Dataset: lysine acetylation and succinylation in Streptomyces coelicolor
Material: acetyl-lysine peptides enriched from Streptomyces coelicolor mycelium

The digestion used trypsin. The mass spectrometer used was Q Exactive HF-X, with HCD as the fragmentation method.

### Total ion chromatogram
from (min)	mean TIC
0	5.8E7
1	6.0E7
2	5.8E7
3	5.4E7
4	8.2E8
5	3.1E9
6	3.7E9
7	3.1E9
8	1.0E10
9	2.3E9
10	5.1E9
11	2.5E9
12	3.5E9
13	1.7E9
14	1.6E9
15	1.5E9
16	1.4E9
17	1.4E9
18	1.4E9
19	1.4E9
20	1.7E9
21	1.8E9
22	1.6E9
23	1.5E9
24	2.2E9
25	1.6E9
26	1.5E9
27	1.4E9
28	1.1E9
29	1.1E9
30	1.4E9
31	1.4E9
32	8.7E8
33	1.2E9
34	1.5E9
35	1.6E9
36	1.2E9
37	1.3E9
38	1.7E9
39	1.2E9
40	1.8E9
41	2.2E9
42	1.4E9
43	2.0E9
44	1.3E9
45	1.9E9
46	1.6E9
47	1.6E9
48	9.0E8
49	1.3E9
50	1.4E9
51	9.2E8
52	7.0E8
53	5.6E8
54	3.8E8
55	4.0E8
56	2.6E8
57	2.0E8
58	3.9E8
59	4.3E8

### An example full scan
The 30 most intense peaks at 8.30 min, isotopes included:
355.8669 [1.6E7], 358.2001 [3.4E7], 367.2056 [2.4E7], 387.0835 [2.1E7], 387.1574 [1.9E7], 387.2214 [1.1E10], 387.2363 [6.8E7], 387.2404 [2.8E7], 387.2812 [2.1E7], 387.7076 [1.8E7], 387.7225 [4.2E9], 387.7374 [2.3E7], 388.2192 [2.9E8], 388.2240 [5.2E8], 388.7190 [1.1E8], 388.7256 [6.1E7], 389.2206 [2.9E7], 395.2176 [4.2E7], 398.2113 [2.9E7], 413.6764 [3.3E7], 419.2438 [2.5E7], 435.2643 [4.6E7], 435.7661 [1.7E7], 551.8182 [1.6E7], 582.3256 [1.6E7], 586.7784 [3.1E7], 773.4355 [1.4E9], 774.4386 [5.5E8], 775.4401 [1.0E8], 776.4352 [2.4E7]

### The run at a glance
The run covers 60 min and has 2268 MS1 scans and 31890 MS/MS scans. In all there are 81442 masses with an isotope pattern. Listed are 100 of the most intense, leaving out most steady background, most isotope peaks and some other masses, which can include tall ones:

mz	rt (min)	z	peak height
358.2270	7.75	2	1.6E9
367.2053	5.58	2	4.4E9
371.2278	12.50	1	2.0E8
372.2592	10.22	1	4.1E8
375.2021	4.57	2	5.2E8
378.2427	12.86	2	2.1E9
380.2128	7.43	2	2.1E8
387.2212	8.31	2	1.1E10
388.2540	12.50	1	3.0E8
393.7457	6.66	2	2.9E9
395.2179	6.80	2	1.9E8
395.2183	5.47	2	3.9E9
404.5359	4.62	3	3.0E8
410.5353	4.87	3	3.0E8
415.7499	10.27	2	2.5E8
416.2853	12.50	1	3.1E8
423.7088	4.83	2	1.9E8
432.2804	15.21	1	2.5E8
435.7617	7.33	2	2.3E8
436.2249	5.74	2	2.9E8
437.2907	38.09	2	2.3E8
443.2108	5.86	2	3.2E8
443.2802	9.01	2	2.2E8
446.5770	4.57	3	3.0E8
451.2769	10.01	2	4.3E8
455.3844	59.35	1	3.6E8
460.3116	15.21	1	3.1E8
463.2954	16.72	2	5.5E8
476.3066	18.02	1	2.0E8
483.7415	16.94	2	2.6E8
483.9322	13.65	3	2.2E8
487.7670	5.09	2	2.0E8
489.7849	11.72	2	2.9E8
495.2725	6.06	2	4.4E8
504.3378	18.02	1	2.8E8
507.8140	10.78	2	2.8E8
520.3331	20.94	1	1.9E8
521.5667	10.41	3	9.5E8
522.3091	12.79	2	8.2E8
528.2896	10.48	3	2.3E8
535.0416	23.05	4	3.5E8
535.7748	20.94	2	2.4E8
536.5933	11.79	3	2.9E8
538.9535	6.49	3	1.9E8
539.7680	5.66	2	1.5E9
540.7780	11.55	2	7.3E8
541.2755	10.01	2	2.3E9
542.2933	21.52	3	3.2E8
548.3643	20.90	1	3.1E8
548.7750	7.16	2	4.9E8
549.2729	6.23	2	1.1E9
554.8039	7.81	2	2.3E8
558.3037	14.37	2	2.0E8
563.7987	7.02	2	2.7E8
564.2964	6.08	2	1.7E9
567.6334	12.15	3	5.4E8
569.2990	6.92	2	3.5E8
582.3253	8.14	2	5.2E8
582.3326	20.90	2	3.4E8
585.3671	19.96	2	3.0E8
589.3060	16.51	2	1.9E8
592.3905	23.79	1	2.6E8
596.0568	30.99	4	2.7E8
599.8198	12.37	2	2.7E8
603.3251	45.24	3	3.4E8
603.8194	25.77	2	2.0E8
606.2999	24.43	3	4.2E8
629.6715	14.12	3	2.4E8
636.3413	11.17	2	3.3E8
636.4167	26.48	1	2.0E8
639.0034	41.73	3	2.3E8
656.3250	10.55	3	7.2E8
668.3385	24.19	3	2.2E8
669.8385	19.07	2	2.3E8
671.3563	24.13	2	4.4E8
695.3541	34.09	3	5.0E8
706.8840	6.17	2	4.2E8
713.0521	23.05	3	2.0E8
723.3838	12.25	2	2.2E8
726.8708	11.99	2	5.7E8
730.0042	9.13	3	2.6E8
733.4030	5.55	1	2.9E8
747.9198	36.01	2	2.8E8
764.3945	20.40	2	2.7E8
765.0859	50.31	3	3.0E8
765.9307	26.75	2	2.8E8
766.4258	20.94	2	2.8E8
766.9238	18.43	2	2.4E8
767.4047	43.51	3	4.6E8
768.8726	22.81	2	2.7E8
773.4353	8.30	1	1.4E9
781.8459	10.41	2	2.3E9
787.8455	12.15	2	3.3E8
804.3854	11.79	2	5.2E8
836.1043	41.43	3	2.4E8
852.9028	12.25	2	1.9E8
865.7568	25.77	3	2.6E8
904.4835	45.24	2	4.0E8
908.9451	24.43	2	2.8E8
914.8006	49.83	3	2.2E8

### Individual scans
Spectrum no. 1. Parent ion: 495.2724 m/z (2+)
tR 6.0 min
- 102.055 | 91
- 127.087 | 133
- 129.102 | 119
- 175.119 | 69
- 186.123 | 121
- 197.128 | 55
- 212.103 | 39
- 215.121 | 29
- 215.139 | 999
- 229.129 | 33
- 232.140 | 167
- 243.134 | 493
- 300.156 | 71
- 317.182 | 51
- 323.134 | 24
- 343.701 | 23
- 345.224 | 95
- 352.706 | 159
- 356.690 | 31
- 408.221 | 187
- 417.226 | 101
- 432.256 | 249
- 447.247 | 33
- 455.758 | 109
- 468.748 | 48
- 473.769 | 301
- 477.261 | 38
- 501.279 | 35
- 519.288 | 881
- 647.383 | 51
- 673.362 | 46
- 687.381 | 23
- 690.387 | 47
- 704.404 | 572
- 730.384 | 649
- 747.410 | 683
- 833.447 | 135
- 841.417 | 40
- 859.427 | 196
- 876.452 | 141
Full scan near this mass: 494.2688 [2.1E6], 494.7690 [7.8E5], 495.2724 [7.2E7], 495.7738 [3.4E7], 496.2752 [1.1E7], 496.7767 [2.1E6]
Top hit: LEGK(carb)SSLGR (very likely)
Annotation: 175.12 y1, 232.14 y2, 345.22 y3, 432.26 y4, 519.29 y5, 690.39 y6, 747.41 y7, 876.45 y8, 243.13 b2, 300.16 b3, 501.28 y5-H2O, 673.36 y6-NH3, 730.38 y7-NH3, 859.43 y8-NH3, 215.14 a2, 229.13 internal GK(carb), 102.06 imm E

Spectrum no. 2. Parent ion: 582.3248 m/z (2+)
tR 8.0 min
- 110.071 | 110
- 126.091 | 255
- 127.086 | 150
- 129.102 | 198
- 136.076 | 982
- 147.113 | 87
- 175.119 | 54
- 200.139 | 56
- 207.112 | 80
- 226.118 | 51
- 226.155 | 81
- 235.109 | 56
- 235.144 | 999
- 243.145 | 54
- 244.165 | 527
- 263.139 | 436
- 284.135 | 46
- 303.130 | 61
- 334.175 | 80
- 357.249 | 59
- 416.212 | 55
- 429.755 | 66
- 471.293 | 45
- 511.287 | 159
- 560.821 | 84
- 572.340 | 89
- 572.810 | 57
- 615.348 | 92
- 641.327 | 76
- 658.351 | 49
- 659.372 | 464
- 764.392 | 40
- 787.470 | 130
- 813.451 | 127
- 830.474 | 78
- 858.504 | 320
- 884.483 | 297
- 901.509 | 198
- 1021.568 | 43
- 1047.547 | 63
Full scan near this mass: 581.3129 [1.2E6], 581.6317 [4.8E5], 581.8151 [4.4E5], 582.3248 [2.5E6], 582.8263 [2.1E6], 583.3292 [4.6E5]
Top hit: VYAK(carb)STNLPK (very likely)
Annotation: 147.11 y1, 244.17 y2, 357.25 y3, 471.29 y4, 572.34 y5, 659.37 y6, 830.47 y7, 901.51 y8, 263.14 b2, 334.18 b3, 129.10 y1-H2O, 226.16 y2-H2O, 813.45 y7-NH3, 884.48 y8-NH3, 1047.55 y9-NH3, 235.14 a2, 207.11 internal YA-CO, 235.11 internal YA, 243.15 internal AK(carb), 303.13 internal STN, 416.21 internal STNL, 136.08 imm Y

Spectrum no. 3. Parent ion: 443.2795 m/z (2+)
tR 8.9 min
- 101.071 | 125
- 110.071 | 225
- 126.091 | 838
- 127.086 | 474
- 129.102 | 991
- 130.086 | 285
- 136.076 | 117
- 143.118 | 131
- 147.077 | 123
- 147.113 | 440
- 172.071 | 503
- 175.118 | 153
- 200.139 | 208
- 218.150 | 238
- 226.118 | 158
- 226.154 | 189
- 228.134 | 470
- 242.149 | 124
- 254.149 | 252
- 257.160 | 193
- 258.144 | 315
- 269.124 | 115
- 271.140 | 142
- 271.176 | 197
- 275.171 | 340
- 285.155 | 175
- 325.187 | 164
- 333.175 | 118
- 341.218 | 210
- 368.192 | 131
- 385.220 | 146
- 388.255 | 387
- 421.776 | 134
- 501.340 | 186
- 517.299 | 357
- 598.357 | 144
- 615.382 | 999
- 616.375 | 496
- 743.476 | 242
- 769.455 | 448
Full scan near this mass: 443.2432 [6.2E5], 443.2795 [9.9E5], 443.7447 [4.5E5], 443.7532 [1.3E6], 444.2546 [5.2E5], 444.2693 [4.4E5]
Top hit: VK(carb)NILQK (likely); alternatively (carb)-VKNILQK (long shot)
Annotation (top candidate): 147.11 y1, 275.17 y2, 388.26 y3, 501.34 y4, 615.38 y5, 271.18 b2, 385.22 b3, 129.10 y1-H2O, 130.09 y1-NH3, 257.16 y2-H2O, 258.14 y2-NH3, 598.36 y5-NH3, 769.46 y6-NH3, 254.15 b2-NH3, 368.19 b3-NH3, 341.22 internal NIL, 101.07 imm Q

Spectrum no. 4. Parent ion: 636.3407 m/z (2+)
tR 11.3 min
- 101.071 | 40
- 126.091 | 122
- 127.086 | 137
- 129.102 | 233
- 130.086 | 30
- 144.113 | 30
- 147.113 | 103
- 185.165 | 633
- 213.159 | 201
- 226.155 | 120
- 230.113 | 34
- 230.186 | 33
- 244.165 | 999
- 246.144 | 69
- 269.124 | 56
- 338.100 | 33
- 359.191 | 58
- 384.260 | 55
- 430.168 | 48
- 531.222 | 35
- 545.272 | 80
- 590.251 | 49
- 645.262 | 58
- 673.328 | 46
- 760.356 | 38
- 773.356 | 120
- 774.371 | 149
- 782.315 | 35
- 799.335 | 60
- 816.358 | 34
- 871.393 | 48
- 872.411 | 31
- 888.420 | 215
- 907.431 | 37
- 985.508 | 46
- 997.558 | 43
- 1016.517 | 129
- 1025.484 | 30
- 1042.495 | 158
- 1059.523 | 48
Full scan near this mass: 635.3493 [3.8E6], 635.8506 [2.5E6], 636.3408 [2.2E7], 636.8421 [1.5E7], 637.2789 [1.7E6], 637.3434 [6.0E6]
Top hit: LVK(carb)NTQWDPK (very likely)
Annotation: 147.11 y1, 244.17 y2, 359.19 y3, 545.27 y4, 673.33 y5, 774.37 y6, 888.42 y7, 1059.52 y8, 213.16 b2, 384.26 b3, 129.10 y1-H2O, 130.09 y1-NH3, 226.16 y2-H2O, 871.39 y7-NH3, 1042.50 y8-NH3, 185.17 a2, 230.11 internal TQ, 430.17 internal QWD, 531.22 internal TQWD, 101.07 imm Q

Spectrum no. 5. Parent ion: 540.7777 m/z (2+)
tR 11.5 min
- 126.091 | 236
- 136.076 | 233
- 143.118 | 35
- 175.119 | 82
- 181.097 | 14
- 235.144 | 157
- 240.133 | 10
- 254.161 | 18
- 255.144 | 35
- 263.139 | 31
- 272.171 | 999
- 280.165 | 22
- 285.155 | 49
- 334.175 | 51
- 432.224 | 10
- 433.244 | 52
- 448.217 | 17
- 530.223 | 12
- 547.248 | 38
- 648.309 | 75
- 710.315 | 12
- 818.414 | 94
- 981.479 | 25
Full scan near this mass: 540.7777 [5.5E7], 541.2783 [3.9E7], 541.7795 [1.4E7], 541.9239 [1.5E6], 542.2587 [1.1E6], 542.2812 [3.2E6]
Top hit: VYK(ac)NFDPR (near certain)
Annotation: 175.12 y1, 272.17 y2, 648.31 y5, 818.41 y6, 981.48 y7, 263.14 b2, 433.24 b3, 254.16 y2-H2O, 255.14 y2-NH3, 235.14 a2, 285.16 internal K(ac)N, 334.18 internal YK(ac), 432.22 internal K(ac)NF, 448.22 internal YK(ac)N, 547.25 internal K(ac)NFD, 126.09 imm K(ac)-NH3, 136.08 imm Y, 143.12 imm K(ac)

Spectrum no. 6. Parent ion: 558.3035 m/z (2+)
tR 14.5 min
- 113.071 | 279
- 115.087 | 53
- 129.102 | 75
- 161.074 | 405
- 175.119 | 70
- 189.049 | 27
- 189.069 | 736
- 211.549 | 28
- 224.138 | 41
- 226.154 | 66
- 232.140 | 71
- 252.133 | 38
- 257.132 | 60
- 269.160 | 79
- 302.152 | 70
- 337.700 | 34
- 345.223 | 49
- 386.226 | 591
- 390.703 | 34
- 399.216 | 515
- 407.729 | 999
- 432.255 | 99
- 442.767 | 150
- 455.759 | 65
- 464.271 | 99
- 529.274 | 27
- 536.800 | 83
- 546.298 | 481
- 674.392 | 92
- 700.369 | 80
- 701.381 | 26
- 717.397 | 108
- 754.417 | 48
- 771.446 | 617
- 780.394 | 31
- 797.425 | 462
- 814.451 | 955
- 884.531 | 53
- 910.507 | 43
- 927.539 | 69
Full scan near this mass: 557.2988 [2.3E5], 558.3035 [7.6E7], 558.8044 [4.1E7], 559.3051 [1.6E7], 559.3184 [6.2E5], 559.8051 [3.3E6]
Top hit: GMLPK(carb)NSLGR (very likely)
Annotation: 175.12 y1, 232.14 y2, 345.22 y3, 432.26 y4, 546.30 y5, 717.40 y6, 814.45 y7, 407.73 y7++, 927.54 y8, 464.27 y8++, 189.07 b2, 302.15 b3, 529.27 y5-NH3, 700.37 y6-NH3, 797.43 y7-NH3, 399.22 y7-NH3++, 910.51 y8-NH3, 455.76 y8-NH3++, 161.07 a2, 269.16 internal PK(carb)

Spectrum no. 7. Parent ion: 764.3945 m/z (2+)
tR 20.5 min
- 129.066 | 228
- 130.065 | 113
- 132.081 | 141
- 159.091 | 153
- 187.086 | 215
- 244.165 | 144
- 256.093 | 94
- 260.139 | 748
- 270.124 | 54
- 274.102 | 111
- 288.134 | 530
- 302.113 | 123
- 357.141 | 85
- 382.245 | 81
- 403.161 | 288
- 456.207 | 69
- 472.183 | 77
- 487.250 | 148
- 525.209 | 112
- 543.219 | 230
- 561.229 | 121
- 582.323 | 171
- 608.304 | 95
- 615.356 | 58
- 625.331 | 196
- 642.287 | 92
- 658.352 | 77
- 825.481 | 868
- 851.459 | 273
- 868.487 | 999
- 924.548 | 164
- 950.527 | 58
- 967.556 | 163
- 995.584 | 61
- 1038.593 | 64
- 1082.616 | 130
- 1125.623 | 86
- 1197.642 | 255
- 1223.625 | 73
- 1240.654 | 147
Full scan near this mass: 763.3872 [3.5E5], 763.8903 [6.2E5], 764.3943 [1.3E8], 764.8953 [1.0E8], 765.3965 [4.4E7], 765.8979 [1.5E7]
Top hit: TWDSAVPLK(carb)NEPK (very likely)
Annotation: 244.17 y2, 487.25 y4, 658.35 y5, 868.49 y7, 967.56 y8, 1038.59 y9, 1125.62 y10, 1240.65 y11, 288.13 b2, 403.16 b3, 561.23 b5, 851.46 y7-NH3, 950.53 y8-NH3, 1223.63 y11-NH3, 270.12 b2-H2O, 472.18 b4-H2O, 543.22 b5-H2O, 642.29 b6-H2O, 260.14 a2, 256.09 internal DSA-H2O, 274.10 internal DSA, 302.11 internal WD, 382.25 internal PLK(carb), 625.33 internal PLK(carb)NE, 159.09 imm W

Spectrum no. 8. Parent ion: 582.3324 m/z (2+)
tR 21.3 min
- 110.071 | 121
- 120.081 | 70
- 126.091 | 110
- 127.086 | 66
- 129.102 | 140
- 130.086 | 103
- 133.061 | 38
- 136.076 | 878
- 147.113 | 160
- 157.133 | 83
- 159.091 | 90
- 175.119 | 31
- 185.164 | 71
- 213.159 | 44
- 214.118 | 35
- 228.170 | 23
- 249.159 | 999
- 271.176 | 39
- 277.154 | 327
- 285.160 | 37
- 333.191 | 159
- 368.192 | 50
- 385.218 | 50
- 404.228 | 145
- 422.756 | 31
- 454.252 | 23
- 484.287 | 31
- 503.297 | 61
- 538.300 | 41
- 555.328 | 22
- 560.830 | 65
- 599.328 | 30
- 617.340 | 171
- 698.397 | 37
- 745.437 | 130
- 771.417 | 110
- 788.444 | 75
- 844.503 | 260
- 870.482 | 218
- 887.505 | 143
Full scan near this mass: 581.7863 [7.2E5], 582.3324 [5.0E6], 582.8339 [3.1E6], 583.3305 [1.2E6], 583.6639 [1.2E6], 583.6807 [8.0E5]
Top hit: YIVK(carb)NVAWK (very likely)
Annotation: 147.11 y1, 333.19 y2, 404.23 y3, 503.30 y4, 617.34 y5, 788.44 y6, 887.51 y7, 277.15 b2, 129.10 y1-H2O, 130.09 y1-NH3, 771.42 y6-NH3, 870.48 y7-NH3, 249.16 a2, 185.16 internal IV-CO, 213.16 internal IV, 214.12 internal NV, 271.18 internal VK(carb), 385.22 internal VK(carb)N, 484.29 internal VK(carb)NV, 136.08 imm Y, 159.09 imm W

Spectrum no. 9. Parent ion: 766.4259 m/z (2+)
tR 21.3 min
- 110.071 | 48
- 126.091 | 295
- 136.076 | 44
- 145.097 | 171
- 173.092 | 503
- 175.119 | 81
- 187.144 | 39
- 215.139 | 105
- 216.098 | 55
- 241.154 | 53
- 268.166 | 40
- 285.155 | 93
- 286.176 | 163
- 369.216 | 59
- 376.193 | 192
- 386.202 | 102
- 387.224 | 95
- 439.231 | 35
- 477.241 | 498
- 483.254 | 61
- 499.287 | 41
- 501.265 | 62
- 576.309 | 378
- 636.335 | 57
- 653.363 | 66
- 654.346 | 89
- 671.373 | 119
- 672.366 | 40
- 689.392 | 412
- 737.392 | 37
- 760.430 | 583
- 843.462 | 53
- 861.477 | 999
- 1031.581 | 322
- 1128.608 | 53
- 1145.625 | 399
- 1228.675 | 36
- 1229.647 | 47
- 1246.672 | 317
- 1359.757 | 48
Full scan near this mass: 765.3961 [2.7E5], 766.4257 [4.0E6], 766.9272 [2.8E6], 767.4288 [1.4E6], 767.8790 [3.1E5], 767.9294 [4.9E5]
Top hit: TALTNK(ac)TALVTGGSR (near certain)
Annotation: 175.12 y1, 376.19 y4, 477.24 y5, 576.31 y6, 689.39 y7, 760.43 y8, 861.48 y9, 1031.58 y10, 1145.63 y11, 1246.67 y12, 1359.76 y13, 173.09 b2, 286.18 b3, 387.22 b4, 501.27 b5, 671.37 b6, 843.46 b8, 672.37 y7-NH3, 1128.61 y11-NH3, 1229.65 y12-NH3, 268.17 b3-H2O, 369.22 b4-H2O, 483.25 b5-H2O, 653.36 b6-H2O, 654.35 b6-NH3, 145.10 a2, 187.14 internal LT-CO, 215.14 internal LT, 216.10 internal TN, 285.16 internal NK(ac), 386.20 internal TNK(ac), 499.29 internal LTNK(ac), 126.09 imm K(ac)-NH3

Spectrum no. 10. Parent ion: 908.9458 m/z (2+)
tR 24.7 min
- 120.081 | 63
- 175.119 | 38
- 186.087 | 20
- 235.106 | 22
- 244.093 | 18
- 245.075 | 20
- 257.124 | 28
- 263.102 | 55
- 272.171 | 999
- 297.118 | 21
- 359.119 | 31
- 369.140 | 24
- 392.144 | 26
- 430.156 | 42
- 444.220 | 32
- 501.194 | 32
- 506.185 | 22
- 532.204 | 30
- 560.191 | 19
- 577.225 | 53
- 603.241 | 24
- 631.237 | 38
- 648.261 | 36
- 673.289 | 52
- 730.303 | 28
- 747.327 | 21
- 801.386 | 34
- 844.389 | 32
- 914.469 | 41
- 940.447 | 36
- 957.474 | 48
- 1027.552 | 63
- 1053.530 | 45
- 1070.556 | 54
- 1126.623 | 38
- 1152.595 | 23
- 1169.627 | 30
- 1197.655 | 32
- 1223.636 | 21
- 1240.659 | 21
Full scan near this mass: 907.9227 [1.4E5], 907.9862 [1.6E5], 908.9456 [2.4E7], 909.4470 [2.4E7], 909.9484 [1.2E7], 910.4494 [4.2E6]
Top hit: FDENAAVILK(carb)NDGDPR (very likely)
Annotation: 175.12 y1, 272.17 y2, 444.22 y4, 673.29 y6, 844.39 y7, 957.47 y8, 1070.56 y9, 1169.63 y10, 1240.66 y11, 263.10 b2, 392.14 b3, 506.19 b4, 577.23 b5, 648.26 b6, 747.33 b7, 940.45 y8-NH3, 1053.53 y9-NH3, 1152.60 y10-NH3, 1223.64 y11-NH3, 631.24 b6-NH3, 730.30 b7-NH3, 235.11 a2, 186.09 internal NA, 244.09 internal EN, 245.08 internal DE, 257.12 internal NAA, 359.12 internal DEN, 430.16 internal DENA, 120.08 imm F

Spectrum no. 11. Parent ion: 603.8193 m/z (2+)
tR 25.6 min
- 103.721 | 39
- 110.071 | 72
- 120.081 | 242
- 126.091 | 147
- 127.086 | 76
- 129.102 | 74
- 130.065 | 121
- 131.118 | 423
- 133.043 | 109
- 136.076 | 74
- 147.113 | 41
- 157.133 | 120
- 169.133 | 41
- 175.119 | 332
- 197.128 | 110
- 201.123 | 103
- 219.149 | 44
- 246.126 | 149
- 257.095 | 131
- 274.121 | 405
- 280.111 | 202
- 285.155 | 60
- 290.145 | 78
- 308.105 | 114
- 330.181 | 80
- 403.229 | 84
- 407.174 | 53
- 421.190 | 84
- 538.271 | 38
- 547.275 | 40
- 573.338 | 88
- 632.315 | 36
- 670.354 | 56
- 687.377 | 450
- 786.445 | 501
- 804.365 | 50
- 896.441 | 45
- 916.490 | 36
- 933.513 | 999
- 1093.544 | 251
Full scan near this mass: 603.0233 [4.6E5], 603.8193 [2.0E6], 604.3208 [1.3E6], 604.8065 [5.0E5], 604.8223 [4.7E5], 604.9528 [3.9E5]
Top hit: IC(cam)FVNK(ac)LDR (near certain)
Annotation: 175.12 y1, 290.15 y2, 403.23 y3, 573.34 y4, 687.38 y5, 786.45 y6, 933.51 y7, 1093.54 y8, 547.28 y8++, 274.12 b2, 421.19 b3, 670.35 y5-NH3, 916.49 y7-NH3, 538.27 y8-H2O++, 246.13 a2, 280.11 internal C(cam)F-CO, 285.16 internal NK(ac), 308.11 internal C(cam)F, 407.17 internal C(cam)FV, 120.08 imm F, 126.09 imm K(ac)-NH3, 133.04 imm C(cam)

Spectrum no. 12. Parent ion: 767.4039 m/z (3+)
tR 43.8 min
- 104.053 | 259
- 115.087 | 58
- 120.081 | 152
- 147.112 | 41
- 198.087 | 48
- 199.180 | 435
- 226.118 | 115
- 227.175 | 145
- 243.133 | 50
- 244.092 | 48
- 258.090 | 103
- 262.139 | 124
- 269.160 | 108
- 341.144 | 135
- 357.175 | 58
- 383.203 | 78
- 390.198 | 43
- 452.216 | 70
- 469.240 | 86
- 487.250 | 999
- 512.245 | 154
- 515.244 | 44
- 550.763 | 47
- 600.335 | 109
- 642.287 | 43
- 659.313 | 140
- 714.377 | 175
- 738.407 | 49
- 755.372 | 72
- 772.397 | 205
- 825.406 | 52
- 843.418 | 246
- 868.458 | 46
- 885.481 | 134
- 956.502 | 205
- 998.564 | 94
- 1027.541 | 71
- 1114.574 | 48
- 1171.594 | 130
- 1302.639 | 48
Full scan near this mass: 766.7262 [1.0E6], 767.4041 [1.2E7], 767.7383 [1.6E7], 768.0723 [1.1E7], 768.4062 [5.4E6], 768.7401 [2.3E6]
Top hit: LIPK(carb)NEFLMGSALENLPQDK (very likely)
Annotation: 147.11 y1, 262.14 y2, 390.20 y3, 487.25 y4, 600.34 y5, 714.38 y6, 843.42 y7, 956.50 y8, 1027.54 y9, 1114.57 y10, 1171.59 y11, 1302.64 y12, 227.18 b2, 738.41 b6, 885.48 b7, 998.56 b8, 469.24 y4-H2O, 825.41 y7-H2O, 868.46 b7-NH3, 199.18 a2, 226.12 internal PQ, 243.13 internal LE, 244.09 internal NE, 269.16 internal PK(carb), 341.14 internal PQD, 357.18 internal LEN, 383.20 internal PK(carb)N, 512.25 internal PK(carb)NE, 659.31 internal PK(carb)NEF, 772.40 internal PK(carb)NEFL, 104.05 imm M, 120.08 imm F

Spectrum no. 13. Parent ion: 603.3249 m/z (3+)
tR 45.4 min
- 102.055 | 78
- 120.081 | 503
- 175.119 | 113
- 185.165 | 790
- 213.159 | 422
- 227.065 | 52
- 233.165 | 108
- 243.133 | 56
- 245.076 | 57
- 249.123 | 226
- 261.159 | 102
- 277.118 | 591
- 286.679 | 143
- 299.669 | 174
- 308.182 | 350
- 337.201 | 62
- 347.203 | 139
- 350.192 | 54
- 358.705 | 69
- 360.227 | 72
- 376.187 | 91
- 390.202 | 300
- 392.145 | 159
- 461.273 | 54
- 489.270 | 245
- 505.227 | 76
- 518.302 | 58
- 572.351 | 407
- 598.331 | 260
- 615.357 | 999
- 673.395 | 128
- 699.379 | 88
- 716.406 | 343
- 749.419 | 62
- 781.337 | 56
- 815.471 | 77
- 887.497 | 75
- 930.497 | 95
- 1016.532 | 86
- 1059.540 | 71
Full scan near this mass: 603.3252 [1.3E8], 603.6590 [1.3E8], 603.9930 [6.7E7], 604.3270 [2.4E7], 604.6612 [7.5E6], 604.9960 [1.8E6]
Top hit: IVFELFEDVTPK(carb)TAR (very likely)
Annotation: 175.12 y1, 347.20 y3, 518.30 y4, 615.36 y5, 308.18 y5++, 716.41 y6, 358.71 y6++, 815.47 y7, 930.50 y8, 1059.54 y9, 213.16 b2, 360.23 b3, 489.27 b4, 749.42 b6, 598.33 y5-NH3, 299.67 y5-NH3++, 699.38 y6-NH3, 350.19 y6-NH3++, 185.17 a2, 461.27 a4, 227.07 internal ED-H2O, 233.17 internal LF-CO, 243.13 internal EL, 245.08 internal ED, 249.12 internal FE-CO, 261.16 internal LF, 277.12 internal FE, 376.19 internal VFE, 390.20 internal FEL, 392.15 internal FED, 505.23 internal LFED, 102.06 imm E, 120.08 imm F

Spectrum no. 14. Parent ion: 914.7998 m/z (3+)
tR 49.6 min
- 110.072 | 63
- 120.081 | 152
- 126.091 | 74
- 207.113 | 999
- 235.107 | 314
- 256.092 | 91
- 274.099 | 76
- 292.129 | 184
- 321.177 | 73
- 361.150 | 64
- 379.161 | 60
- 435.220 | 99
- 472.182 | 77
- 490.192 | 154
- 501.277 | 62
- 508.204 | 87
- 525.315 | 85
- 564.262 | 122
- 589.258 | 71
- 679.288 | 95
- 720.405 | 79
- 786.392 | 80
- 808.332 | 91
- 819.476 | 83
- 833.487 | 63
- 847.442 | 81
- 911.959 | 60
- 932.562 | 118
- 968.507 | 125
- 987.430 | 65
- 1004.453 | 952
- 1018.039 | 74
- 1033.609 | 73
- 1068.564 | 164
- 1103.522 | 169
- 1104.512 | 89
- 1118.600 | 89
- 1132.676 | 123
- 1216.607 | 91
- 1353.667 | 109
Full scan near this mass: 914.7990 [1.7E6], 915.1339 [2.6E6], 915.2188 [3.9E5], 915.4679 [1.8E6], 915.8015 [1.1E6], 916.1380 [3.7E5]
Top hit: SFGSEVTVIEGLK(ac)HLVPVEDENSSK (near certain)
Annotation: 321.18 y3, 435.22 y4, 564.26 y5, 679.29 y6, 808.33 y7, 1004.45 y9, 1103.52 y10, 1216.61 y11, 1353.67 y12, 847.44 y15++, 911.96 y16++, 968.51 y17++, 1018.04 y18++, 1068.56 y19++, 235.11 b2, 292.13 b3, 379.16 b4, 508.20 b5, 987.43 y9-NH3, 361.15 b4-H2O, 490.19 b5-H2O, 589.26 b6-H2O, 207.11 a2, 110.07 imm H, 120.08 imm F, 126.09 imm K(ac)-NH3

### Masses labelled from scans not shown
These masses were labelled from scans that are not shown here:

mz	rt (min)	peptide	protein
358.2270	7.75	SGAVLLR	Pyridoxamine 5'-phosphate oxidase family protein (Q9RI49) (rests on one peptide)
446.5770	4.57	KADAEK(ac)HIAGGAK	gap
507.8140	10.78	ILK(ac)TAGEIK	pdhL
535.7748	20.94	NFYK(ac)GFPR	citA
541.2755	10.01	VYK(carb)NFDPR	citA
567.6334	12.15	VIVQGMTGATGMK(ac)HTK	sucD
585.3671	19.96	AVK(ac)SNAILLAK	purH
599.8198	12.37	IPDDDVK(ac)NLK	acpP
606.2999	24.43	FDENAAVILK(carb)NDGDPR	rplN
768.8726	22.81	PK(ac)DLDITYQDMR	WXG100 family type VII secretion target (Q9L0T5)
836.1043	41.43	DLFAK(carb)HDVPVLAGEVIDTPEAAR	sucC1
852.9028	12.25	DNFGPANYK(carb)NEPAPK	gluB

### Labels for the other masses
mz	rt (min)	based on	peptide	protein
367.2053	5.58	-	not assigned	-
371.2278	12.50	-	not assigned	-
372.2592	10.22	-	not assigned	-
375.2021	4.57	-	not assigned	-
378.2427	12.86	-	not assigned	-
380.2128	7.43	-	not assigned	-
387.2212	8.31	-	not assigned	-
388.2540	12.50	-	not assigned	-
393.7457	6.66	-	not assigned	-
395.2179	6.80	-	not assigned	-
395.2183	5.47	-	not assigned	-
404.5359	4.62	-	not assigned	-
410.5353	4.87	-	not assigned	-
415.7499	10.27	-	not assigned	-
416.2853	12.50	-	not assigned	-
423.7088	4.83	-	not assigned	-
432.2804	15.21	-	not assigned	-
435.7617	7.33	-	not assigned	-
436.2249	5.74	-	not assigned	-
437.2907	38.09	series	likely an ethoxylated polymer, one of a series 44.026 Da apart in neutral mass	-
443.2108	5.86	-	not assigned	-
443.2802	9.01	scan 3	VK(carb)NILQK (site uncertain)	atpD
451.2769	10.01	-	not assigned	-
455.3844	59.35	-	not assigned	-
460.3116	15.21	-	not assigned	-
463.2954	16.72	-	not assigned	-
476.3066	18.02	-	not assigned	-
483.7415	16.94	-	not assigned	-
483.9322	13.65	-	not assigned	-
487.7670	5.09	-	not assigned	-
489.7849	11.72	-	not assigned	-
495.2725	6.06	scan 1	LEGK(carb)SSLGR	dcd
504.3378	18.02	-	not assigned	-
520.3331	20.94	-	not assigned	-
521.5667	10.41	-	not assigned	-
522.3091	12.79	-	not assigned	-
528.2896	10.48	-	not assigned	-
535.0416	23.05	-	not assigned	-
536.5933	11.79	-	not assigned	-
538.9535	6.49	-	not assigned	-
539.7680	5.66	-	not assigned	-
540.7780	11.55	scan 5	VYK(ac)NFDPR	citA
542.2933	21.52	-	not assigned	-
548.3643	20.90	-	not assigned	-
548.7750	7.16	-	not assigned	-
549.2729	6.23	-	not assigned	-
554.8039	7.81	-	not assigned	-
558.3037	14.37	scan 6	GMLPK(carb)NSLGR	rplM
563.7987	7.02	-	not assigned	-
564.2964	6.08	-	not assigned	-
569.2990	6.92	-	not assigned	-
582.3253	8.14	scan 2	VYAK(carb)STNLPK	rpsH
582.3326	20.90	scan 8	YIVK(carb)NVAWK	glnA
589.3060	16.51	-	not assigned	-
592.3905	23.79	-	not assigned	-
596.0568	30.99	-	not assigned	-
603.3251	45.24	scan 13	IVFELFEDVTPK(carb)TAR	cypH
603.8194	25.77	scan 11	IC(cam)FVNK(ac)LDR	fusA
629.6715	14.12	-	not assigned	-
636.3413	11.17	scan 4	LVK(carb)NTQWDPK	bldKB
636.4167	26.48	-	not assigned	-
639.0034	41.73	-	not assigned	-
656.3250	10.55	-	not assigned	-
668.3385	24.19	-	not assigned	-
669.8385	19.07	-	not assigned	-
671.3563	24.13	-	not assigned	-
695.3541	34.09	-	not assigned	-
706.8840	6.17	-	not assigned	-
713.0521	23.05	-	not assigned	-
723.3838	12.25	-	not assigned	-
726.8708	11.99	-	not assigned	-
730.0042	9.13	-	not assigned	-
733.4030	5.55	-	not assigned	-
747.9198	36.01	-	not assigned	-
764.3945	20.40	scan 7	TWDSAVPLK(carb)NEPK	Possible binding-protein-dependent transport lipoprotein (Q9L178)
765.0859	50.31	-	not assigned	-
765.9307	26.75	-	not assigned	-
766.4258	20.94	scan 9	TALTNK(ac)TALVTGGSR	3-oxoacyl-[acyl-carrier protein] reductase (Q93S07)
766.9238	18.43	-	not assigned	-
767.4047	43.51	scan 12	LIPK(carb)NEFLMGSALENLPQDK	Probable adenylyltransferase/sulfurtransferase MoeZ (Q9FCL0)
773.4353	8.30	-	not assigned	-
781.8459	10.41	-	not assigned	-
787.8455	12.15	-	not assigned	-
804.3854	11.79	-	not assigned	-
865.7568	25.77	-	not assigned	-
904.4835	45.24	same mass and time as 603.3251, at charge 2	IVFELFEDVTPK(carb)TAR	cypH
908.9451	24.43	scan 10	FDENAAVILK(carb)NDGDPR	rplN
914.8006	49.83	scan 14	SFGSEVTVIEGLK(ac)HLVPVEDENSSK	pdhL

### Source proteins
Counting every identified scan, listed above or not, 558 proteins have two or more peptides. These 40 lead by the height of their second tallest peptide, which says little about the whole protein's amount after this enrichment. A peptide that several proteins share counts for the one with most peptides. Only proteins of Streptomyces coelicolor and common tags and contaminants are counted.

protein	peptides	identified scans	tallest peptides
Dihydrolipoyl dehydrogenase (pdhL, Q9S2Q6)	36	100	4.4E8 2.8E8 2.2E8
Citrate synthase (citA, Q9R339)	30	105	2.3E9 2.4E8 1.5E8
WXG100 family type VII secretion target (SCO4509, Q9L0T5)	7	55	2.7E8 1.9E8 4.4E7
Elongation factor Tu-1 (tuf1, P40174)	51	114	1.7E8 1.7E8 1.4E8
3-oxoacyl-[acyl-carrier protein] reductase (SCO6282, Q93S07)	27	64	2.8E8 1.7E8 8.0E7
Bifunctional purine biosynthesis protein PurH (purH, Q9KY50)	12	40	3.0E8 1.7E8 7.5E7
Large ribosomal subunit protein uL1 (rplA, P48950)	13	39	2.2E8 1.5E8 5.3E7
Peptidyl-prolyl cis-trans isomerase (cypH, Q93J09)	23	77	4.0E8 1.2E8 8.1E7
Alanine dehydrogenase (SCO1773, Q9S227)	25	42	2.5E8 1.2E8 2.4E7
Glyceraldehyde-3-phosphate dehydrogenase (gap, Q9Z518)	29	44	3.0E8 1.1E8 3.2E7
Oxidoreductase (SCO1088, Q9K3R0)	7	12	1.8E8 1.1E8 1.6E6
Small ribosomal subunit protein uS8 (rpsH, P49399)	11	25	5.2E8 9.4E7 3.9E6
Superoxide dismutase [Fe-Zn] 1 (sodF1, O51917)	36	118	1.8E8 8.5E7 8.0E7
Acyl carrier protein (acpP, Q7AKN8)	5	11	2.7E8 7.6E7 8.5E6
Diaminobutyrate-pyruvate aminotransferase (SCO6279, Q93S10)	32	55	7.5E7 7.4E7 1.8E7
Chaperonin GroEL 1 (groEL1, P40171)	28	41	1.1E8 6.8E7 1.8E7
Oxidoreductase (SCO4829, Q9K3J1)	4	7	2.3E8 6.8E7 4.4E6
Small ribosomal subunit protein uS3 (rpsC, Q9L0D4)	14	33	6.9E7 6.5E7 5.9E7
Elongation factor P (efp, Q9KXQ9)	8	14	4.3E8 6.4E7 7.8E6
Succinate--CoA ligase [ADP-forming] subunit beta 1 (sucC1, Q9KY56)	24	51	2.4E8 6.3E7 3.3E7
Elongation factor G 1 (fusA, P40173)	31	60	2.0E8 5.8E7 5.4E7
Succinate--CoA ligase [ADP-forming] subunit alpha (sucD, Q9KY55)	24	75	5.4E8 5.4E7 5.1E7
Co-chaperone DjlA N-terminal domain-containing protein (SCO7481, Q93JB5)	8	15	7.2E7 5.3E7 1.3E7
Isocitrate dehydrogenase [NADP] (idh, Q9KZF3)	39	72	1.6E8 5.2E7 5.1E7
L-glutamate gamma-semialdehyde dehydrogenase (SCO5520, Q8CJR1)	13	28	5.3E7 5.1E7 4.0E7
Small ribosomal subunit protein bS18A (rpsR1, P66470)	2	6	1.0E8 5.1E7
Fructose-bisphosphate aldolase (fba, Q9X8R6)	24	42	8.1E7 4.7E7 3.4E7
Glutamine synthetase (glnA, P15106)	15	37	3.4E8 4.6E7 4.2E7
Secreted protein (SCO6276, Q93S13)	11	18	5.1E7 4.5E7 1.1E7
NAD(P)-binding domain-containing protein (SCO6283, Q93S06)	6	13	7.3E7 4.5E7 3.7E6
Possible binding-protein-dependent transport lipoprotein (SCO7399, Q9L178)	12	34	2.7E8 4.3E7 1.9E7
Myo-inositol-1-phosphate synthase GAPDH-like domain-containing protein (SCO3899, Q9X8T5)	21	53	1.1E8 4.2E7 2.2E7
Glycine--tRNA ligase (glyQS, Q9L2H9)	9	34	1.7E8 4.0E7 1.3E7
Multifunctional 2-oxoglutarate metabolism enzyme (SCO5281, Q9FBR4)	35	79	1.6E8 3.9E7 3.3E7
5-methyltetrahydropteroyltriglutamate--homocysteine methyltransferase (metE, Q93J59)	35	52	1.5E8 3.9E7 3.5E7
BldKB, putative ABC transport system lipoprotein (bldKB, Q93IU2)	26	51	3.3E8 3.8E7 3.5E7
Ketol-acid reductoisomerase (NADP(+)) 1 (ilvC1, Q9Z565)	19	27	5.0E7 3.8E7 2.2E7
Co-chaperonin GroES (groES, P0A345)	10	18	6.6E7 3.8E7 5.6E6
Polyribonucleotide nucleotidyltransferase (pnp, Q8CJQ6)	20	31	1.6E8 3.7E7 3.3E7
Fumarate hydratase class I (fumB, Q9FBN4)	8	16	3.8E7 3.7E7 2.3E6